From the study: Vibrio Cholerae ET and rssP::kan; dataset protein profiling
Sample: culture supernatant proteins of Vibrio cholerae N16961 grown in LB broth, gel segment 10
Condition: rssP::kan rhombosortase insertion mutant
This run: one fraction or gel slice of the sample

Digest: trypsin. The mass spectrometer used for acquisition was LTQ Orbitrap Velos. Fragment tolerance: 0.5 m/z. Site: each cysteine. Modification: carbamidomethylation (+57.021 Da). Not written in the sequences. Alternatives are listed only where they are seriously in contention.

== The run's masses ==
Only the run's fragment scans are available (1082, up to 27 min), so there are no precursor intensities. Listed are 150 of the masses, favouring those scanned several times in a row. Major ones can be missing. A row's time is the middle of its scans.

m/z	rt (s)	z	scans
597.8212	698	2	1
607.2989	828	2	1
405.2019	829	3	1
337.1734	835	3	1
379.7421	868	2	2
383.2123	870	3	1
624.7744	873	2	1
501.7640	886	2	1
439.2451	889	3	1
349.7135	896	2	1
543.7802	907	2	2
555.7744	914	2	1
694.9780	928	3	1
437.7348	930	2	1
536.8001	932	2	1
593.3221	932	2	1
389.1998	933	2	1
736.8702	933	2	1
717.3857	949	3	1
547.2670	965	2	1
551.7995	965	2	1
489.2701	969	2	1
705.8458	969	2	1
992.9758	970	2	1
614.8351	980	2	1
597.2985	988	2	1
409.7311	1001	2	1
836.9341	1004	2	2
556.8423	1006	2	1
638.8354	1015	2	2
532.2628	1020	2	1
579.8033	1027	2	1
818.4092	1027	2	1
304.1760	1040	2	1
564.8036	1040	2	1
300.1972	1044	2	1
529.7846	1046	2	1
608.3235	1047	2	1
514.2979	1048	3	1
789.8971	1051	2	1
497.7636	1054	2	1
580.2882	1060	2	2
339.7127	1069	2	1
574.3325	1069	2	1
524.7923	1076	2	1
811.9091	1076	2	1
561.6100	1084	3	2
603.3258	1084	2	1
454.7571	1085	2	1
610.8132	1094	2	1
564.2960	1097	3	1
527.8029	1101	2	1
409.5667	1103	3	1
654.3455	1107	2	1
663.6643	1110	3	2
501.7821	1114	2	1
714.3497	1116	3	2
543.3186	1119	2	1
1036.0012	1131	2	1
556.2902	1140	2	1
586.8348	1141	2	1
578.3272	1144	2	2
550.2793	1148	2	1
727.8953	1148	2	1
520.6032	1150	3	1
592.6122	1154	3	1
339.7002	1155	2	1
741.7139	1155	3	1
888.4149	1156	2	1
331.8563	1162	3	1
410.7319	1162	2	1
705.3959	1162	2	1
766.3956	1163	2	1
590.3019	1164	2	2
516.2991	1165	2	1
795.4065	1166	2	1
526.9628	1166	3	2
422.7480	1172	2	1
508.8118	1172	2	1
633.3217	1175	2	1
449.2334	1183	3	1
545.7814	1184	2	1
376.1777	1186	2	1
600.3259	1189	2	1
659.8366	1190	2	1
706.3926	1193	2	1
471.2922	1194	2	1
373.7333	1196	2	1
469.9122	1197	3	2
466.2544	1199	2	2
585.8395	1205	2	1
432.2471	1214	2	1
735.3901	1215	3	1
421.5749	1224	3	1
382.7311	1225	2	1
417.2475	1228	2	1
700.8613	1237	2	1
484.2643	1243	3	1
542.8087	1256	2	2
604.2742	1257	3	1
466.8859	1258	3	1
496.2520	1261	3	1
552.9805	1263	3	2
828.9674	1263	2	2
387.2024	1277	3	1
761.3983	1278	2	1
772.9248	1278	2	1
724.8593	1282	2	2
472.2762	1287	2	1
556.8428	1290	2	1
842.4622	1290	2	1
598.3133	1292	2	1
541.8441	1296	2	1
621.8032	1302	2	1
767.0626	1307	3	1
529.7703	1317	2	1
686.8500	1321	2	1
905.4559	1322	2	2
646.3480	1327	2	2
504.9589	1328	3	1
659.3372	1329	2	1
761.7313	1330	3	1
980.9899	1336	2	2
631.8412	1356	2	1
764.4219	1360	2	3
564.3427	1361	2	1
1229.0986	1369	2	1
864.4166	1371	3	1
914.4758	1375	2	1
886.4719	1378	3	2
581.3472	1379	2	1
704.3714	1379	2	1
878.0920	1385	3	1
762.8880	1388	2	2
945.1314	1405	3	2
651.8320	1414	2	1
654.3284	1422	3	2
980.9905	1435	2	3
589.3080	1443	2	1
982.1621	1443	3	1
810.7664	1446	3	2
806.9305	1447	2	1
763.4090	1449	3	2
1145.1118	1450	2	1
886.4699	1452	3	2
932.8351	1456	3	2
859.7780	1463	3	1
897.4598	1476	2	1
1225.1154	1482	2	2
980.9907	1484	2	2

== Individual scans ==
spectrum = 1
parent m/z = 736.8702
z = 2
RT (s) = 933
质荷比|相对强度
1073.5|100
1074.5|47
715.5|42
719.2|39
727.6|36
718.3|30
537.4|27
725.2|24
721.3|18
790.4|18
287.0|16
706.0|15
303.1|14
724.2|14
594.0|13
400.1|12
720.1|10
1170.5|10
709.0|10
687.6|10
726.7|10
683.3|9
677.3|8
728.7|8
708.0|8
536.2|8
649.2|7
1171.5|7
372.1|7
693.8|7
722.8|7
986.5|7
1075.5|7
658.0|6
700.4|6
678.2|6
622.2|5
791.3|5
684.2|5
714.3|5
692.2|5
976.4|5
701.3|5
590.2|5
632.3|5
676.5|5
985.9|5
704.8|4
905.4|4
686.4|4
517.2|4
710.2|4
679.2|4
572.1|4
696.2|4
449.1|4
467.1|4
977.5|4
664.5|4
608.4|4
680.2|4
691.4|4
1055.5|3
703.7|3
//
Matched peaks:
m/z 303.1: y2 +KR
m/z 517.2: y4 +VD
m/z 632.3: y5 +D
m/z 719.2: y6 +S
m/z 790.4: y7 +A
m/z 905.4: y8 +D
m/z 976.4: y9 +A
m/z 1073.5: y10 +P
m/z 537.4: y10 2+
m/z 594.0: y11 2+ +I
m/z 686.4: y13 2+ +GQ
m/z 287.0: b3 +TGQ
m/z 400.1: b4 +I
m/z 683.3: b7 +PAD
m/z 1170.5: b12
m/z 677.3: y13-H2O 2+
m/z 372.1: a4
m/z 727.6: precursor-H2O 2+
m/z 720.1: y6 M+1
m/z 791.3: y7 M+1
m/z 977.5: y9 M+1
m/z 1074.5: y10 M+1
m/z 1171.5: b12 M+1
Hits:
- TGQIPADASDVDKR, confident
Protein: Pre-pro-metalloprotease PrtV (prtV, Q9KMU6)

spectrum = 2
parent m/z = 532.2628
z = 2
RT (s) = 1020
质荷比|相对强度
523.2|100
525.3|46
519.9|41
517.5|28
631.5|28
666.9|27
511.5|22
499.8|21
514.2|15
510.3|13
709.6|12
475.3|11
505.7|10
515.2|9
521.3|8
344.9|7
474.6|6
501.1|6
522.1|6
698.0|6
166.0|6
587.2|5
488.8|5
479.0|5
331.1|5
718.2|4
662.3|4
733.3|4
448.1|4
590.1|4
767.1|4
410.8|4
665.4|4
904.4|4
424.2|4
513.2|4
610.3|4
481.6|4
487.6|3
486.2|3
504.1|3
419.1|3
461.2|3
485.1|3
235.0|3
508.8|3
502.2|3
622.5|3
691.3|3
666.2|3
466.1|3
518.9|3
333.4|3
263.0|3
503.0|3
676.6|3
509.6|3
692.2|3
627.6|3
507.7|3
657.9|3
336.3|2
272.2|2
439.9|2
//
Matched peaks:
m/z 448.1: y4
m/z 331.1: b3 +NDT
m/z 485.1: b5-H2O
m/z 486.2: b5-NH3
m/z 475.3: y9 2+ or a5
m/z 523.2: precursor-H2O 2+
Hits:
- NDTATIAMAR, probable
Protein: Peptidyl-prolyl cis-trans isomerase (FXF03_11155, A0ABD7SM76)

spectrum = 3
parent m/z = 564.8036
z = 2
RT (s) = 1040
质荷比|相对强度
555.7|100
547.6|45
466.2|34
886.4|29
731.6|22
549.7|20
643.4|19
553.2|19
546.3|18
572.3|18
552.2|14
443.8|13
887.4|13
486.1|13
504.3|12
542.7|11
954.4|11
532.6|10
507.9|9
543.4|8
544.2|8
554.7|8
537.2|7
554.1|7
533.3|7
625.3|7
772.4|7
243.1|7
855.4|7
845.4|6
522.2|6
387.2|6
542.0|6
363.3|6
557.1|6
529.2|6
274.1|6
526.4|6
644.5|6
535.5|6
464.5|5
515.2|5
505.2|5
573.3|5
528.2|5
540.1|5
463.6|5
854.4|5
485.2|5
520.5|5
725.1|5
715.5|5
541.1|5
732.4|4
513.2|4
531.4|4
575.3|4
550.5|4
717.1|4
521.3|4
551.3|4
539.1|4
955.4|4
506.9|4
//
Matched peaks:
m/z 274.1: y2 +VR
m/z 387.2: y3 +L
m/z 515.2: y4 +Q
m/z 572.3: y5 +G
m/z 643.4: y6 +A
m/z 772.4: y7 +E
m/z 886.4: y8 +N
m/z 443.8: y8 2+
m/z 243.1: b2 +IE
m/z 486.1: b4 +NE
m/z 855.4: b8
m/z 954.4: b9 +V
m/z 625.3: y6-H2O
m/z 539.1: b5-H2O
m/z 529.2: a5
m/z 555.7: precursor-H2O 2+
m/z 573.3: y5 M+1
m/z 644.5: y6 M+1
m/z 887.4: y8 M+1
m/z 955.4: b9 M+1
Hits:
- IENEAGQLVR, confident
Protein: Basal-body rod modification protein FlgD (VC_2198, Q9KQ09)

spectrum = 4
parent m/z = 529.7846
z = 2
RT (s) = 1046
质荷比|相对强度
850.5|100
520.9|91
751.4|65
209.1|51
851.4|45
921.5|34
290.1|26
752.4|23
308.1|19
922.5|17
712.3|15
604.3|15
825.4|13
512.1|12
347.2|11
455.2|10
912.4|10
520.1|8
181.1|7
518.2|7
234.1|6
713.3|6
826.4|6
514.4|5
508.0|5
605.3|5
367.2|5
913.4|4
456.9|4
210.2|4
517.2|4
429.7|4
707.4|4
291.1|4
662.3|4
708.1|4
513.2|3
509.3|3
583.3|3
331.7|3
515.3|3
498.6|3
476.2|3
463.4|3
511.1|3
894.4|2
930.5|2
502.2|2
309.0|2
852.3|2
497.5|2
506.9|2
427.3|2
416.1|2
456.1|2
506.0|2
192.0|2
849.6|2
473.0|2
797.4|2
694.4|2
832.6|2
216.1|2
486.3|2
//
Matched peaks:
m/z 234.1: y2 +SK
m/z 347.2: y3 +L
m/z 476.2: y4 +E
m/z 604.3: y6 +GA
m/z 751.4: y7 +F
m/z 850.5: y8 +V
m/z 921.5: y9 +A
m/z 209.1: b2 +HA
m/z 308.1: b3 +V
m/z 455.2: b4 +F
m/z 583.3: b6 +GA
m/z 712.3: b7 +E
m/z 825.4: b8 +L
m/z 912.4: b9 +S
m/z 290.1: b3-H2O
m/z 894.4: b9-H2O
m/z 181.1: a2
m/z 427.3: a4
m/z 520.9: precursor-H2O 2+
m/z 456.1: b4 M+1
m/z 605.3: y6 M+1
m/z 713.3: b7 M+1
m/z 752.4: y7 M+1
m/z 826.4: b8 M+1
m/z 851.4: y8 M+1
m/z 913.4: b9 M+1
m/z 922.5: y9 M+1
Hits:
- HAVFGAELSK, confident
Protein: Flagellar basal-body rod protein FlgC (VC_2199, Q9KQ08)

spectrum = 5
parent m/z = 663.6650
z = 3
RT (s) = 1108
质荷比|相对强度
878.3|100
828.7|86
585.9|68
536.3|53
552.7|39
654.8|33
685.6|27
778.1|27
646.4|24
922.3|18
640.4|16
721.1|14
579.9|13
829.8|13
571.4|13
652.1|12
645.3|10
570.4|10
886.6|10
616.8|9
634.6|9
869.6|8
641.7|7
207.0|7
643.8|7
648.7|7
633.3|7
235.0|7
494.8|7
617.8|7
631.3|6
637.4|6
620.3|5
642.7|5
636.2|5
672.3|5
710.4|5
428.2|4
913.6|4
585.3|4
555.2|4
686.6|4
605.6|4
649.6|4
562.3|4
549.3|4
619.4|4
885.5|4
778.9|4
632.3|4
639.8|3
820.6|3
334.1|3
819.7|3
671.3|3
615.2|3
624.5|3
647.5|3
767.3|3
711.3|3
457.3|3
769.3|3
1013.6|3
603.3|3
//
Matched peaks:
m/z 552.7: y10 2+
m/z 616.8: y11 2+ +E
m/z 721.1: y13 2+ +AH
m/z 778.1: y14 2+ +N
m/z 828.7: y15 2+ +T
m/z 878.3: y16 2+ +V
m/z 585.9: y16 3+
m/z 640.4: y17 3+ +Y
m/z 549.3: b5
m/z 620.3: b6 +A
m/z 710.4: b12 2+
m/z 922.3: b17 2+
m/z 570.4: y6 or b10-H2O 2+
m/z 685.6: y7 or y12 2+
m/z 886.6: b8 or b16 2+
Hits:
- AYVTNAHEDRFDLPAAAK, confident
Protein: Hemolysin (hlyA, P09545)

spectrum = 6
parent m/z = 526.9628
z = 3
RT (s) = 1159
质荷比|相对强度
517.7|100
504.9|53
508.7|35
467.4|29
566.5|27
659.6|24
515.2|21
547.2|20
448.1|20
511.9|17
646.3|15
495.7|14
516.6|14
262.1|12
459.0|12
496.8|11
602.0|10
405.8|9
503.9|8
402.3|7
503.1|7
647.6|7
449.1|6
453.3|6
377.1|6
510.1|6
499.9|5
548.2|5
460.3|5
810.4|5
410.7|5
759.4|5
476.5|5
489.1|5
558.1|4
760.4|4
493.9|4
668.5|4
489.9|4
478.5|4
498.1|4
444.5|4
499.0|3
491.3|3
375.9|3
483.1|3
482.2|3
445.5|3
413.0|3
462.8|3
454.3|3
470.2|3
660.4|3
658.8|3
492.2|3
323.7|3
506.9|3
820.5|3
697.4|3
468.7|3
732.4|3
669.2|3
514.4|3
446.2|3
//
Matched peaks:
m/z 262.1: y2 +SR
m/z 377.1: y3 +D
m/z 448.1: y4 +A
m/z 547.2: y5 +V
m/z 646.3: y6 +V
m/z 759.4: y7 +I
m/z 820.5: b6
m/z 410.7: b6 2+
m/z 467.4: b7 2+ +I
m/z 566.5: b9 2+ +VV
m/z 602.0: b10 2+ +A
m/z 659.6: b11 2+ +D
m/z 516.6: b8 2+ or y9-H2O 2+
m/z 449.1: y4 M+1
m/z 548.2: y5 M+1
Hits:
- KRPFYQIVVADSR, confident
Protein: Small ribosomal subunit protein bS16 (rpsP, Q9KUG0)

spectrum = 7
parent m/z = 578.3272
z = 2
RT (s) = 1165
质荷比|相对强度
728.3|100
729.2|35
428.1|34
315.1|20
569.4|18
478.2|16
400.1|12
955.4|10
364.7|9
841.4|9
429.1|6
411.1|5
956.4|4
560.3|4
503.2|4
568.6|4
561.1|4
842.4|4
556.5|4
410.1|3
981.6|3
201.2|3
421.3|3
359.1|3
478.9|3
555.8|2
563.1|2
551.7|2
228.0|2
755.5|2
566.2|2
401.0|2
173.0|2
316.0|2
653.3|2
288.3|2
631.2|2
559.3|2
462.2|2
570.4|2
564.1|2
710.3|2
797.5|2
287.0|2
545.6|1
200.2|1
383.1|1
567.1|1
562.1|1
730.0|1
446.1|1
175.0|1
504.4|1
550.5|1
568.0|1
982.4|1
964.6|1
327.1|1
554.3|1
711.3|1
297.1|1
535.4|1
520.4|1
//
Matched peaks:
m/z 359.1: y3 +AIR
m/z 503.2: y5 +GS
m/z 728.3: y7 +PQ
m/z 364.7: y7 2+
m/z 841.4: y8 +L
m/z 421.3: y8 2+
m/z 955.4: y9 +N
m/z 478.2: y9 2+
m/z 201.2: b2 +SL
m/z 315.1: b3 +N
m/z 428.1: b4 +L
m/z 653.3: b6 +PQ
m/z 981.6: b10
m/z 410.1: b4-H2O
m/z 411.1: b4-NH3
m/z 173.0: a2
m/z 400.1: a4
m/z 569.4: precursor-H2O 2+
m/z 729.2: y7 M+1
m/z 842.4: y8 M+1
m/z 956.4: y9 M+1
m/z 982.4: b10 M+1
Hits:
- SLNLPQGSAIR, confident
Protein: Peptidase (D6U24_03420, A0A2V4NIL5)

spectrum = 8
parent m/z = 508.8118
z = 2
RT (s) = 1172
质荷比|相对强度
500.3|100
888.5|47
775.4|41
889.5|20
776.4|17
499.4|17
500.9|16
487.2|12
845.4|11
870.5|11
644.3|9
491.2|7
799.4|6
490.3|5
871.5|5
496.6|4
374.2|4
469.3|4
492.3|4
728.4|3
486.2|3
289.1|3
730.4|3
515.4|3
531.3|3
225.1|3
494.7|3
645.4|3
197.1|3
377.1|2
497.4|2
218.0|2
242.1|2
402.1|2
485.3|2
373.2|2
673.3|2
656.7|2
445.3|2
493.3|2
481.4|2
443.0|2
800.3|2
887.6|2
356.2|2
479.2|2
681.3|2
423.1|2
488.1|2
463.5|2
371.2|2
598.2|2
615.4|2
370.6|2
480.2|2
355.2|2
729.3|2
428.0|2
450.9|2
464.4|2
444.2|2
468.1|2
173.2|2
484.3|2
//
Matched peaks:
m/z 218.0: y2 +AK
m/z 289.1: y3 +A
m/z 515.4: y5 +IL
m/z 644.3: y6 +E
m/z 775.4: y7 +M
m/z 888.5: y8 +L
m/z 242.1: b2 +KL
m/z 373.2: b3 +M
m/z 728.4: b6 +EIL
m/z 799.4: b7 +A
m/z 870.5: b8 +A
m/z 225.1: b2-NH3
m/z 485.3: b4-NH3
m/z 645.4: y6 M+1
m/z 729.3: b6 M+1
m/z 776.4: y7 M+1
m/z 800.3: b7 M+1
m/z 889.5: y8 M+1
Hits:
- KLMEILAAK, confident
Protein: 5-carboxymethyl-2-hydroxymuconate Delta-isomerase (hpcD, A0A085RG86)

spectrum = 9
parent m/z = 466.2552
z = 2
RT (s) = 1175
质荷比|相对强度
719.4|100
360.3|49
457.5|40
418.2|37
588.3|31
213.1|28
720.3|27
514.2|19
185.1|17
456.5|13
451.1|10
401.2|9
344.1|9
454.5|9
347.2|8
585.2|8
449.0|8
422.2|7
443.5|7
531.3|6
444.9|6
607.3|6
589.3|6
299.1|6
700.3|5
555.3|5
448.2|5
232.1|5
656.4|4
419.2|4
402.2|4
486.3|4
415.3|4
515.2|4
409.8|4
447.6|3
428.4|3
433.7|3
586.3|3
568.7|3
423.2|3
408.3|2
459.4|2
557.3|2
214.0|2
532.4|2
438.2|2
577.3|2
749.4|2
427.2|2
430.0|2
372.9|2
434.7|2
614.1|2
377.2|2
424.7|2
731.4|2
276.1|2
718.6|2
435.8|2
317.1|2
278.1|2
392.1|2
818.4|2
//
Matched peaks:
m/z 232.1: y2 +GR
m/z 347.2: y3 +D
m/z 418.2: y4 +A
m/z 531.3: y5 +L
m/z 588.3: y6 +G
m/z 719.4: y7 +M
m/z 360.3: y7 2+
m/z 213.1: b2 +LV
m/z 344.1: b3 +M
m/z 401.2: b4 +G
m/z 514.2: b5 +L
m/z 585.2: b6 +A
m/z 700.3: b7 +D
m/z 185.1: a2
m/z 486.3: a5
m/z 557.3: a6
m/z 457.5: precursor-H2O 2+
m/z 419.2: y4 M+1
m/z 515.2: b5 M+1
m/z 532.4: y5 M+1
m/z 586.3: b6 M+1
m/z 589.3: y6 M+1
m/z 720.3: y7 M+1
Hits:
- LVMGLADGR, confident
Protein: 3-hydroxydecanoyl-[acyl-carrier-protein] dehydratase (fabA, Q9KS00)

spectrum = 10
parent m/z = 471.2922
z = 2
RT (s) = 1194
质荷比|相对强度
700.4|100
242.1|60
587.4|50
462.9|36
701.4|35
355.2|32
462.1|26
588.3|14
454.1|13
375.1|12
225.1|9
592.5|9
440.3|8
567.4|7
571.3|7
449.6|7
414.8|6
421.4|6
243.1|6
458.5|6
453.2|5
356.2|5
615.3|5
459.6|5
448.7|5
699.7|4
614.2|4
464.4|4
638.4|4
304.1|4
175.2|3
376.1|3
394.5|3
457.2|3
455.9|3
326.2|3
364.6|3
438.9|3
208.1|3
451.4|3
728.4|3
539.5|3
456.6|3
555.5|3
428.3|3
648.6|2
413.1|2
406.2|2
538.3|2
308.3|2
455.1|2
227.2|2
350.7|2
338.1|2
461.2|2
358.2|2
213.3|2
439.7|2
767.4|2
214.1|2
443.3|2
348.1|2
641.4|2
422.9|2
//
Matched peaks:
m/z 175.2: y1 +R
m/z 304.1: y2 +E
m/z 375.1: y3 +A
m/z 587.4: y5 +IV
m/z 700.4: y6 +I
m/z 242.1: b2 +LQ
m/z 355.2: b3 +I
m/z 567.4: b5 +IV
m/z 638.4: b6 +A
m/z 457.2: y4-NH3
m/z 225.1: b2-NH3
m/z 440.3: a4
m/z 462.1: precursor-H2O 2+
m/z 356.2: b3 M+1
m/z 376.1: y3 M+1
m/z 588.3: y5 M+1
m/z 701.4: y6 M+1
Hits:
- LQIIVAER, confident
Protein: Cell division topological specificity factor (minE, Q9KQN7)

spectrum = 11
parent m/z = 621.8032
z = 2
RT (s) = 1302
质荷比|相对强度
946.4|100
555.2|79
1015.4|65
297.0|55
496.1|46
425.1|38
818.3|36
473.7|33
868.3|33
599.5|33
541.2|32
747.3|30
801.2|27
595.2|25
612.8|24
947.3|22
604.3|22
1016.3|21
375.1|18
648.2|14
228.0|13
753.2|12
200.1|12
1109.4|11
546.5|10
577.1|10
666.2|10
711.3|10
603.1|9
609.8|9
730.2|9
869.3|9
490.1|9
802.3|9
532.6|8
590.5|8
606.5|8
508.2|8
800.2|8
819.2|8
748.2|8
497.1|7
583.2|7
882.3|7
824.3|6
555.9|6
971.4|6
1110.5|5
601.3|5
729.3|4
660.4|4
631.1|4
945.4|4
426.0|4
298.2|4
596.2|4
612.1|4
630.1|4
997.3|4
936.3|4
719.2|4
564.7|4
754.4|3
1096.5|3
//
Matched peaks:
m/z 297.0: y2 +YD
m/z 425.1: y3 +K
m/z 496.1: y4 +A
m/z 595.2: y5 +V
m/z 666.2: y6 +A
m/z 753.2: y7 +S
m/z 868.3: y8 +D
m/z 1015.4: y9 +F
m/z 508.2: y9 2+
m/z 564.7: y10 2+ +L
m/z 228.0: b2 +NL
m/z 375.1: b3 +F
m/z 490.1: b4 +D
m/z 577.1: b5 +S
m/z 648.2: b6 +A
m/z 747.3: b7 +V
m/z 818.3: b8 +A
m/z 946.4: b9 +K
m/z 473.7: b9 2+
m/z 1109.4: b10 +Y
m/z 555.2: b10 2+
m/z 997.3: y9-H2O
m/z 631.1: b6-NH3
m/z 729.3: b7-H2O
m/z 730.2: b7-NH3
m/z 800.2: b8-H2O
m/z 801.2: b8-NH3
m/z 200.1: a2
m/z 719.2: a7
m/z 612.8: precursor-H2O 2+
m/z 426.0: y3 M+1
m/z 497.1: y4 M+1
m/z 596.2: y5 M+1
m/z 748.2: b7 M+1
m/z 754.4: y7 M+1
m/z 802.3: b8-NH3 M+1
m/z 819.2: b8 M+1
m/z 869.3: y8 M+1
m/z 947.3: b9 M+1
m/z 1016.3: y9 M+1
Hits:
- NLFDSAVAKYD, confident
Protein: DUF3802 family protein (F0M16_15150, A0A5R8KZR1)

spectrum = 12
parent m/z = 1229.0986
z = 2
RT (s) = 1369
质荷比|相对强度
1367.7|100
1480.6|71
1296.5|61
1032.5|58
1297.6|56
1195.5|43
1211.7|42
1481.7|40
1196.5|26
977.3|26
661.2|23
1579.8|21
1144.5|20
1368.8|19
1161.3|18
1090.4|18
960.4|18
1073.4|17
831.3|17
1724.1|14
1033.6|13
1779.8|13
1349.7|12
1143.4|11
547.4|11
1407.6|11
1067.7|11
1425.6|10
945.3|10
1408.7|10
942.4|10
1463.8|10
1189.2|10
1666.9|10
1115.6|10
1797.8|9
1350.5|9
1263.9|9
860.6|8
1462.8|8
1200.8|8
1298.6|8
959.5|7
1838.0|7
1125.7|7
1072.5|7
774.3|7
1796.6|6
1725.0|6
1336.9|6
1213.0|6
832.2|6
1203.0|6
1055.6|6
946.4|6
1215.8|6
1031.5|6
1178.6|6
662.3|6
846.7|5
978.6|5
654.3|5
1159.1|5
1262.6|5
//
Matched peaks:
m/z 547.4: y5
m/z 661.2: y6 +N
m/z 831.3: y8 +GI
m/z 945.3: y9 +N
m/z 1032.5: y10 +S
m/z 1195.5: y11 +Y
m/z 1296.5: y12 +T
m/z 1367.7: y13 +A
m/z 1480.6: y14 +L
m/z 1579.8: y15 +V
m/z 1666.9: y16 +S
m/z 1838.0: y18 +NG
m/z 977.3: b9
m/z 1090.4: b10 +L
m/z 1161.3: b11 +A
m/z 1262.6: b12 +T
m/z 1425.6: b13 +Y
m/z 1796.6: b17
m/z 1178.6: y11-NH3
m/z 959.5: b9-H2O
m/z 960.4: b9-NH3
m/z 1072.5: b10-H2O
m/z 1073.4: b10-NH3
m/z 1143.4: b11-H2O
m/z 1144.5: b11-NH3
m/z 1407.6: b13-H2O
m/z 1779.8: b17-NH3
m/z 662.3: y6 M+1
m/z 832.2: y8 M+1
m/z 946.4: y9 M+1
m/z 1033.6: y10 M+1
m/z 1196.5: y11 M+1
m/z 1297.6: y12 M+1
m/z 1368.8: y13 M+1
m/z 1408.7: b13-H2O M+1
m/z 1481.7: y14 M+1
Hits:
- IDFDENGSVLATYSNGINTTLGR, confident
Protein: Flagellar hook protein FlgE (flgE, A0A5C9Q2I9)

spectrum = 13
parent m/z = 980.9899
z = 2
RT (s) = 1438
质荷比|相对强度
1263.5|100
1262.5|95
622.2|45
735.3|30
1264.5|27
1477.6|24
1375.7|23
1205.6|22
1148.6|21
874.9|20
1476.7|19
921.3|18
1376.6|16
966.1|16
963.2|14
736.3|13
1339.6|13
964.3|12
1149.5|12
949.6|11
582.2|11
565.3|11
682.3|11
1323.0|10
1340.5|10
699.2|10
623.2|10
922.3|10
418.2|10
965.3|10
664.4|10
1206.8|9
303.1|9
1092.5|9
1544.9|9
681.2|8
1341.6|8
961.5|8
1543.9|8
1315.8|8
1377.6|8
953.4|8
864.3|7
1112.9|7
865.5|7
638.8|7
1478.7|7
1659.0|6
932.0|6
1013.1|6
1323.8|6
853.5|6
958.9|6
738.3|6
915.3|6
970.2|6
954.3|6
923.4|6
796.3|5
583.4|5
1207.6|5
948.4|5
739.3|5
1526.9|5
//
Matched peaks:
m/z 303.1: y3 +AGR
m/z 418.2: y4 +D
m/z 565.3: y5 +F
m/z 622.2: y6 +G
m/z 735.3: y7 +I
m/z 864.3: y8 +E
m/z 921.3: y9 +G
m/z 1148.6: y12 +GLG
m/z 1205.6: y13 +G
m/z 1262.5: y14 +G
m/z 1375.7: y15 +I
m/z 1476.7: y16 +T
m/z 874.9: y19 2+ +GDV
m/z 699.2: b7
m/z 1339.6: b15
m/z 1543.9: b17 +GF
m/z 961.5: y10-NH3
m/z 681.2: b7-H2O
m/z 682.3: b7-NH3
m/z 738.3: b8-H2O
m/z 796.3: b9-NH3
m/z 853.5: b10-NH3
m/z 1526.9: b17-NH3
m/z 623.2: y6 M+1
m/z 736.3: y7 M+1
m/z 922.3: y9 M+1
m/z 1149.5: y12 M+1
m/z 1206.8: y13 M+1
m/z 1340.5: b15 M+1
m/z 1376.6: y15 M+1
m/z 1544.9: b17 M+1
Hits:
- VNGDVTIGGGLGGEIGFDAGR, confident
Protein: Flagellin B (flaB, P0C6C4)

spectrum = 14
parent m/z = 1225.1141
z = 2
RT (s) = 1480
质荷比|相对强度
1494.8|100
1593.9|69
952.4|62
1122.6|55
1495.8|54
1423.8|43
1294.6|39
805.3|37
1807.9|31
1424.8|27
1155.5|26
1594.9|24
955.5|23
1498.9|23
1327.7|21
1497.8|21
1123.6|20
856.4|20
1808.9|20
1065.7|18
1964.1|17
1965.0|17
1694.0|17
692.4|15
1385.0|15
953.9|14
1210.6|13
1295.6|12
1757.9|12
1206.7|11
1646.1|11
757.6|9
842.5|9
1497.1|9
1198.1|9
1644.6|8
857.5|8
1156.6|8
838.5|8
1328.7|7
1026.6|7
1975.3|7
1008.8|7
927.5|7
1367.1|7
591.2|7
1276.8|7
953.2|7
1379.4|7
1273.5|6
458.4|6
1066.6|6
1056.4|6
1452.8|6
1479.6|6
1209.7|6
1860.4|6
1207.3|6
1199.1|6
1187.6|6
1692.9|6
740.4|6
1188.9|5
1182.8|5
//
Matched peaks:
m/z 591.2: y5
m/z 692.4: y6 +T
m/z 805.3: y7 +L
m/z 952.4: y8 +F
m/z 1065.7: y9 +L
m/z 1122.6: y10 +G
m/z 1294.6: y12 +AT
m/z 1423.8: y13 +E
m/z 1494.8: y14 +A
m/z 1593.9: y15 +V
m/z 1692.9: y16 +V
m/z 1807.9: y17 +D
m/z 953.9: y18 2+ +V
m/z 1964.1: y19 +G
m/z 856.4: b8
m/z 955.5: b9 +V
m/z 1026.6: b10 +A
m/z 1155.5: b11 +E
m/z 1327.7: b13 +AT
m/z 1497.8: b15 +GL
m/z 1757.9: b17 +FL
m/z 1206.7: y11-NH3
m/z 1276.8: y12-H2O
m/z 740.4: b7-NH3
m/z 927.5: a9
m/z 857.5: b8 M+1
m/z 1066.6: y9 M+1
m/z 1123.6: y10 M+1
m/z 1156.6: b11 M+1
m/z 1295.6: y12 M+1
m/z 1328.7: b13 M+1
m/z 1424.8: y13 M+1
m/z 1495.8: y14 M+1
m/z 1498.9: b15 M+1
m/z 1594.9: y15 M+1
m/z 1808.9: y17 M+1
m/z 1965.0: y19 M+1
Hits:
- WGEIGVDVVAEATGLFLTDETAR, confident
Protein: Glyceraldehyde-3-phosphate dehydrogenase (gapA, A0A085S6B3)

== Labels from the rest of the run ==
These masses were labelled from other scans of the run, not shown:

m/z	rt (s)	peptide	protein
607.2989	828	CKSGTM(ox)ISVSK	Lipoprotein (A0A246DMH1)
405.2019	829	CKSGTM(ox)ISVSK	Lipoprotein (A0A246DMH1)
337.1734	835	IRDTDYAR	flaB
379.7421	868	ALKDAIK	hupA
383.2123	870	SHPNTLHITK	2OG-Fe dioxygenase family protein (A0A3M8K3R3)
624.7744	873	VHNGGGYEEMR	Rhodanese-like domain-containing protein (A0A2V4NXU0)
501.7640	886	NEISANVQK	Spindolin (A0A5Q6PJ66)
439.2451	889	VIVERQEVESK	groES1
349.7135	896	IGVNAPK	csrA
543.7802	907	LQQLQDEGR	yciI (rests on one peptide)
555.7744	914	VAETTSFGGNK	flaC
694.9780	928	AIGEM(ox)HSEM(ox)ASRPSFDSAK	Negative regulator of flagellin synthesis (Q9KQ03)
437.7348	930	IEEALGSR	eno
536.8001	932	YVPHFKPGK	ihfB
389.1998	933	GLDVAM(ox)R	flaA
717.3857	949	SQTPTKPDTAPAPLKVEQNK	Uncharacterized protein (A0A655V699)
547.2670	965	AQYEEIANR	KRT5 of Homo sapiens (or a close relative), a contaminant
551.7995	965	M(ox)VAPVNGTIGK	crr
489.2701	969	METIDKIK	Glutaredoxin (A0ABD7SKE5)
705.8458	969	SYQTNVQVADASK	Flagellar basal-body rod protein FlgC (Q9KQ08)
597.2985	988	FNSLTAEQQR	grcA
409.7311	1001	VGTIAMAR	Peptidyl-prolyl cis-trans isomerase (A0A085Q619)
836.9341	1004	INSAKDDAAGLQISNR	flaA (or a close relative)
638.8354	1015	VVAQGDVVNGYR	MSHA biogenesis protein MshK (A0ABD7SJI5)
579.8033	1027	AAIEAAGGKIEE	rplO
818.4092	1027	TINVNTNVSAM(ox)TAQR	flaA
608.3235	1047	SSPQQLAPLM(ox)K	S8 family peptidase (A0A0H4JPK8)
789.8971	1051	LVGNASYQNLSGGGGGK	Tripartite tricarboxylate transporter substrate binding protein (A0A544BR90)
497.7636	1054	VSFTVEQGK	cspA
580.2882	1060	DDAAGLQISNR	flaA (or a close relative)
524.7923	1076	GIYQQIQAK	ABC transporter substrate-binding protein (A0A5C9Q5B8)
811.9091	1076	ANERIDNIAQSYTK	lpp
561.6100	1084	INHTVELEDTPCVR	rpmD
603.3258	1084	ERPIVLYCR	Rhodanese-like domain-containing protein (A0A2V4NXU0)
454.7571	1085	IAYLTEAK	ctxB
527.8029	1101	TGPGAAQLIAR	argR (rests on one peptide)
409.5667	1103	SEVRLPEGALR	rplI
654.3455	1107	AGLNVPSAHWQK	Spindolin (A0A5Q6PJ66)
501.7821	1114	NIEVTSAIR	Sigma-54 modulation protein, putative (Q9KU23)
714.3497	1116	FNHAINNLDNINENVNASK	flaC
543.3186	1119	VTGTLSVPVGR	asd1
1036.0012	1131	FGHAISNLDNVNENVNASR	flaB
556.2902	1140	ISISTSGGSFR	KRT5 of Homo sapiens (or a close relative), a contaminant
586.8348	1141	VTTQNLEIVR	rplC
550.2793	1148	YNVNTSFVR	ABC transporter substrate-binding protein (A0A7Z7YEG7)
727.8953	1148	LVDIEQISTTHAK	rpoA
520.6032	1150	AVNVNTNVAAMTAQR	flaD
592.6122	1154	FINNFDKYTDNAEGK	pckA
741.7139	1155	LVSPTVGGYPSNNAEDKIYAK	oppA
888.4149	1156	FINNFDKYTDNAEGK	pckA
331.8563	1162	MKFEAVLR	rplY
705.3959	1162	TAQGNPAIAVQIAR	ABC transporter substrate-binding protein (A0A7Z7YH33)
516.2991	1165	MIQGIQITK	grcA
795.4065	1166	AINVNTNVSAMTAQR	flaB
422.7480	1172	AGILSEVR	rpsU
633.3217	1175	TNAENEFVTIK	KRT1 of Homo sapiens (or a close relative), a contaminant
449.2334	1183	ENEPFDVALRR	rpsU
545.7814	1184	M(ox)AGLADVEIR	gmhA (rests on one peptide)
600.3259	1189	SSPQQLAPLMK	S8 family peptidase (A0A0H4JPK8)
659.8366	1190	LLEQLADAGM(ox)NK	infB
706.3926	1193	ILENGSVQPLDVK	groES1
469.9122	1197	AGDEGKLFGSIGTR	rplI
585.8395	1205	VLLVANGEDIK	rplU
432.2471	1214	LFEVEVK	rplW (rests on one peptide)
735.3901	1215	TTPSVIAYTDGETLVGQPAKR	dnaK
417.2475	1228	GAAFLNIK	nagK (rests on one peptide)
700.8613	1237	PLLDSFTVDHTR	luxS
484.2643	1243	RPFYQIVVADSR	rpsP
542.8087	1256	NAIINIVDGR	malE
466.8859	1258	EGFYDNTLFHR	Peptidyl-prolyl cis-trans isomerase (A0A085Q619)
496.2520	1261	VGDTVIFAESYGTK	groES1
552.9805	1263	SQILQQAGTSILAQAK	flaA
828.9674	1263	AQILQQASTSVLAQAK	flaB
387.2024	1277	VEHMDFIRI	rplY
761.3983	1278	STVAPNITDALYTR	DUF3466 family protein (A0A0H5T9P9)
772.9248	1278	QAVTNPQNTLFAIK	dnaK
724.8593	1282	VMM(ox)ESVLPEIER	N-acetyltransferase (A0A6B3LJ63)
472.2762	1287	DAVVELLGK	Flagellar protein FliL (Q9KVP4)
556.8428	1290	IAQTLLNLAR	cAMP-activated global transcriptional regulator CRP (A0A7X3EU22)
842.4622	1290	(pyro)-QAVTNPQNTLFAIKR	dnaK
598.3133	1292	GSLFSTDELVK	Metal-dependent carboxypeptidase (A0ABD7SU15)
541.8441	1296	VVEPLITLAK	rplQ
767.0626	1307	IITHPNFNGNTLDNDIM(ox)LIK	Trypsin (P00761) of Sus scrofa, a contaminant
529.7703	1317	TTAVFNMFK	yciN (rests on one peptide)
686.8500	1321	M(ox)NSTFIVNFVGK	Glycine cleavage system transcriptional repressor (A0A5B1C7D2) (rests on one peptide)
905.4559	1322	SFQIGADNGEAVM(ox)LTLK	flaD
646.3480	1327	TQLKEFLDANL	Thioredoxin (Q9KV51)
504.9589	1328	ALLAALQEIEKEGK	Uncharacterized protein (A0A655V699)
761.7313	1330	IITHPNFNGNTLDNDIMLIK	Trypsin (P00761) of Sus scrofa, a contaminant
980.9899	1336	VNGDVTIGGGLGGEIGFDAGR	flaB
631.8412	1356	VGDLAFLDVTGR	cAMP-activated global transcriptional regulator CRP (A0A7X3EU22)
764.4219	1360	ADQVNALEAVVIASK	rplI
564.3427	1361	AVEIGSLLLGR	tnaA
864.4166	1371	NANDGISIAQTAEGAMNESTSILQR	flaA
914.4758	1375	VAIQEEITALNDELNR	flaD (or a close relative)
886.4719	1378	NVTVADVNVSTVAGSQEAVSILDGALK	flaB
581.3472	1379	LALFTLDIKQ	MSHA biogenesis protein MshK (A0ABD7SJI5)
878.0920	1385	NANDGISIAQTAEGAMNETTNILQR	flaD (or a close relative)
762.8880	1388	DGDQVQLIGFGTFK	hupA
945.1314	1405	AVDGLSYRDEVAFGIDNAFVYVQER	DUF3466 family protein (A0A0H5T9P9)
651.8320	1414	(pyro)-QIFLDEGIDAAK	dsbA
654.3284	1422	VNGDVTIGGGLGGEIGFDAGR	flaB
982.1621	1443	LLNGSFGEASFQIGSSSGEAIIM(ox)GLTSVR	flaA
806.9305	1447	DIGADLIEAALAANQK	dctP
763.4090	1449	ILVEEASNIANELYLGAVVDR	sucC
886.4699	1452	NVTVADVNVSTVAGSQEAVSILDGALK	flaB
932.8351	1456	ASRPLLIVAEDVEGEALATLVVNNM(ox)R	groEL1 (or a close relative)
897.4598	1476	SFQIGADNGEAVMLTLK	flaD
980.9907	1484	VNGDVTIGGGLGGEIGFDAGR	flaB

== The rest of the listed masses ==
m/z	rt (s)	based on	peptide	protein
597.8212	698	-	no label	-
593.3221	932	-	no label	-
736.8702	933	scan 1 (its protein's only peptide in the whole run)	TGQIPADASDVDKR	prtV (rests on one peptide)
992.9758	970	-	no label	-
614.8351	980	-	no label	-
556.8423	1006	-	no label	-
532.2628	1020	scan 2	NDTATIAMAR	Peptidyl-prolyl cis-trans isomerase (A0ABD7SM76)
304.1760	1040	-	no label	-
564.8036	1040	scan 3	IENEAGQLVR	Basal-body rod modification protein FlgD (Q9KQ09)
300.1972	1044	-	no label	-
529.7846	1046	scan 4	HAVFGAELSK	Flagellar basal-body rod protein FlgC (Q9KQ08)
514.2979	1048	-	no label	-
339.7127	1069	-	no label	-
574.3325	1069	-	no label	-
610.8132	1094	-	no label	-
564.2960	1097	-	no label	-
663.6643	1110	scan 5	AYVTNAHEDRFDLPAAAK	hlyA
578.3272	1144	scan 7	SLNLPQGSAIR	Peptidase (A0A2V4NIL5)
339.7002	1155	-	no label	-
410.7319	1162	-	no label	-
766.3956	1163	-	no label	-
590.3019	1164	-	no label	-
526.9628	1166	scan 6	KRPFYQIVVADSR	rpsP
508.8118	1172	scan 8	KLMEILAAK	hpcD
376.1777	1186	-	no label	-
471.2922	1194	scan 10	LQIIVAER	minE
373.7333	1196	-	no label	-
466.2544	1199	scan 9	LVMGLADGR	fabA
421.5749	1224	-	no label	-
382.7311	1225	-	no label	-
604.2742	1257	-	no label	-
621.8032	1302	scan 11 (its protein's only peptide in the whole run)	NLFDSAVAKYD	DUF3802 family protein (A0A5R8KZR1) (rests on one peptide)
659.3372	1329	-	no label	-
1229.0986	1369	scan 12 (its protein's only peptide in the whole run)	IDFDENGSVLATYSNGINTTLGR	flgE (rests on one peptide)
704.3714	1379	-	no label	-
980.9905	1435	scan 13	VNGDVTIGGGLGGEIGFDAGR	flaB
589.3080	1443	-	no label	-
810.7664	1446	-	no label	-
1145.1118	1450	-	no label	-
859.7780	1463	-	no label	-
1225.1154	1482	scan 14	WGEIGVDVVAEATGLFLTDETAR	gapA

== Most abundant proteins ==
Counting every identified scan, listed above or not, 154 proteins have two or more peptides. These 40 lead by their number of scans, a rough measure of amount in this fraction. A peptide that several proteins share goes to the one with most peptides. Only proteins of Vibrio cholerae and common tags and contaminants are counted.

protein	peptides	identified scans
Flagellin A (flaA, P0C6C3)	23	37
Flagellin D (flaD, P0C6C6)	18	32
Flagellin B (flaB, P0C6C4)	12	32
Large ribosomal subunit protein bL9 (rplI, Q9KUY9)	10	20
Trypsin (P00761, Sus scrofa), a common contaminant	6	19
Keratin, type I cytoskeletal 10 (KRT10, P13645, Homo sapiens), a common contaminant	16	18
DUF3466 family protein (D6U24_07765, A0A0H5T9P9)	11	17
Co-chaperonin GroES 1 (groES1, Q9KNR6)	10	17
C4-dicarboxylate-binding periplasmic protein DctP (dctP, Q9KQR9)	11	14
Keratin, type II cytoskeletal 1 (KRT1, P04264, Homo sapiens), a common contaminant	10	14
Lipoprotein (D6U24_07940, A0A246DMH1)	7	13
Flagellin C (flaC, P0C6C5)	8	12
Sialidase (nanH, P0C6E9)	8	11
Autoinducer 2-binding periplasmic protein LuxP (VC_1325, Q9KSD3)	8	11
Amino acid ABC transporter substrate-binding protein (peb1A, A0A085SHN6)	8	10
Oligopeptide ABC transporter periplasmic oligopeptide-binding protein (oppA, A0A0H5VTY2)	7	10
Chaperonin GroEL 1 (groEL1, Q9KNR7) (or a close relative)	6	10
DNA-binding protein HU-alpha (hupA, Q9KV83)	6	10
NirD/YgiW/YdeI family stress tolerance protein (FLM02_08710, A0A544FWZ8)	6	10
Translational regulator CsrA (csrA, Q9KUH3)	5	10
Phosphoenolpyruvate carboxykinase (ATP) (pckA, Q9KNK0)	8	9
Spindolin (F0M16_10120, A0A5Q6PJ66)	7	9
Thioredoxin (VC_0306, Q9KV51)	7	9
Thiol:disulfide interchange protein DsbA (dsbA, P32557)	6	9
Large ribosomal subunit protein bL21 (rplU, Q9KUT0)	6	9
Maltodextrin-binding protein (malE, K7SUD6)	6	9
Malate dehydrogenase (mdh, Q9KUT3)	7	8
Large ribosomal subunit protein bL19 (rplS, Q9KUF7)	6	8
Citrate synthase (FXE67_13100, A0A5C9Q1C4)	6	8
TAXI family TRAP transporter solute-binding subunit (D6U24_12840, A0A0H6LKE4)	6	8
N-acetyltransferase (G3T61_05550, A0A6B3LJ63)	5	8
Large ribosomal subunit protein bL25 (rplY, Q9KRK0)	2	8
Flagellar protein FliL (VC_0097, Q9KVP4)	7	7
Keratin, type II cytoskeletal 2 epidermal (KRT2, P35908, Homo sapiens), a common contaminant	6	7
DNA-directed RNA polymerase subunit alpha (rpoA, Q9KP08)	5	7
Autonomous glycyl radical cofactor (grcA, Q9KPK6)	5	7
Outer membrane protein U (ompU, P0C6Q6)	5	7
Glyceraldehyde-3-phosphate dehydrogenase (gapA, A0A085S6B3)	5	7
Phosphoglycerate kinase (pgk, P0C6Q3)	4	7
Large ribosomal subunit protein uL6 (rplF, Q9KNZ9)	6	6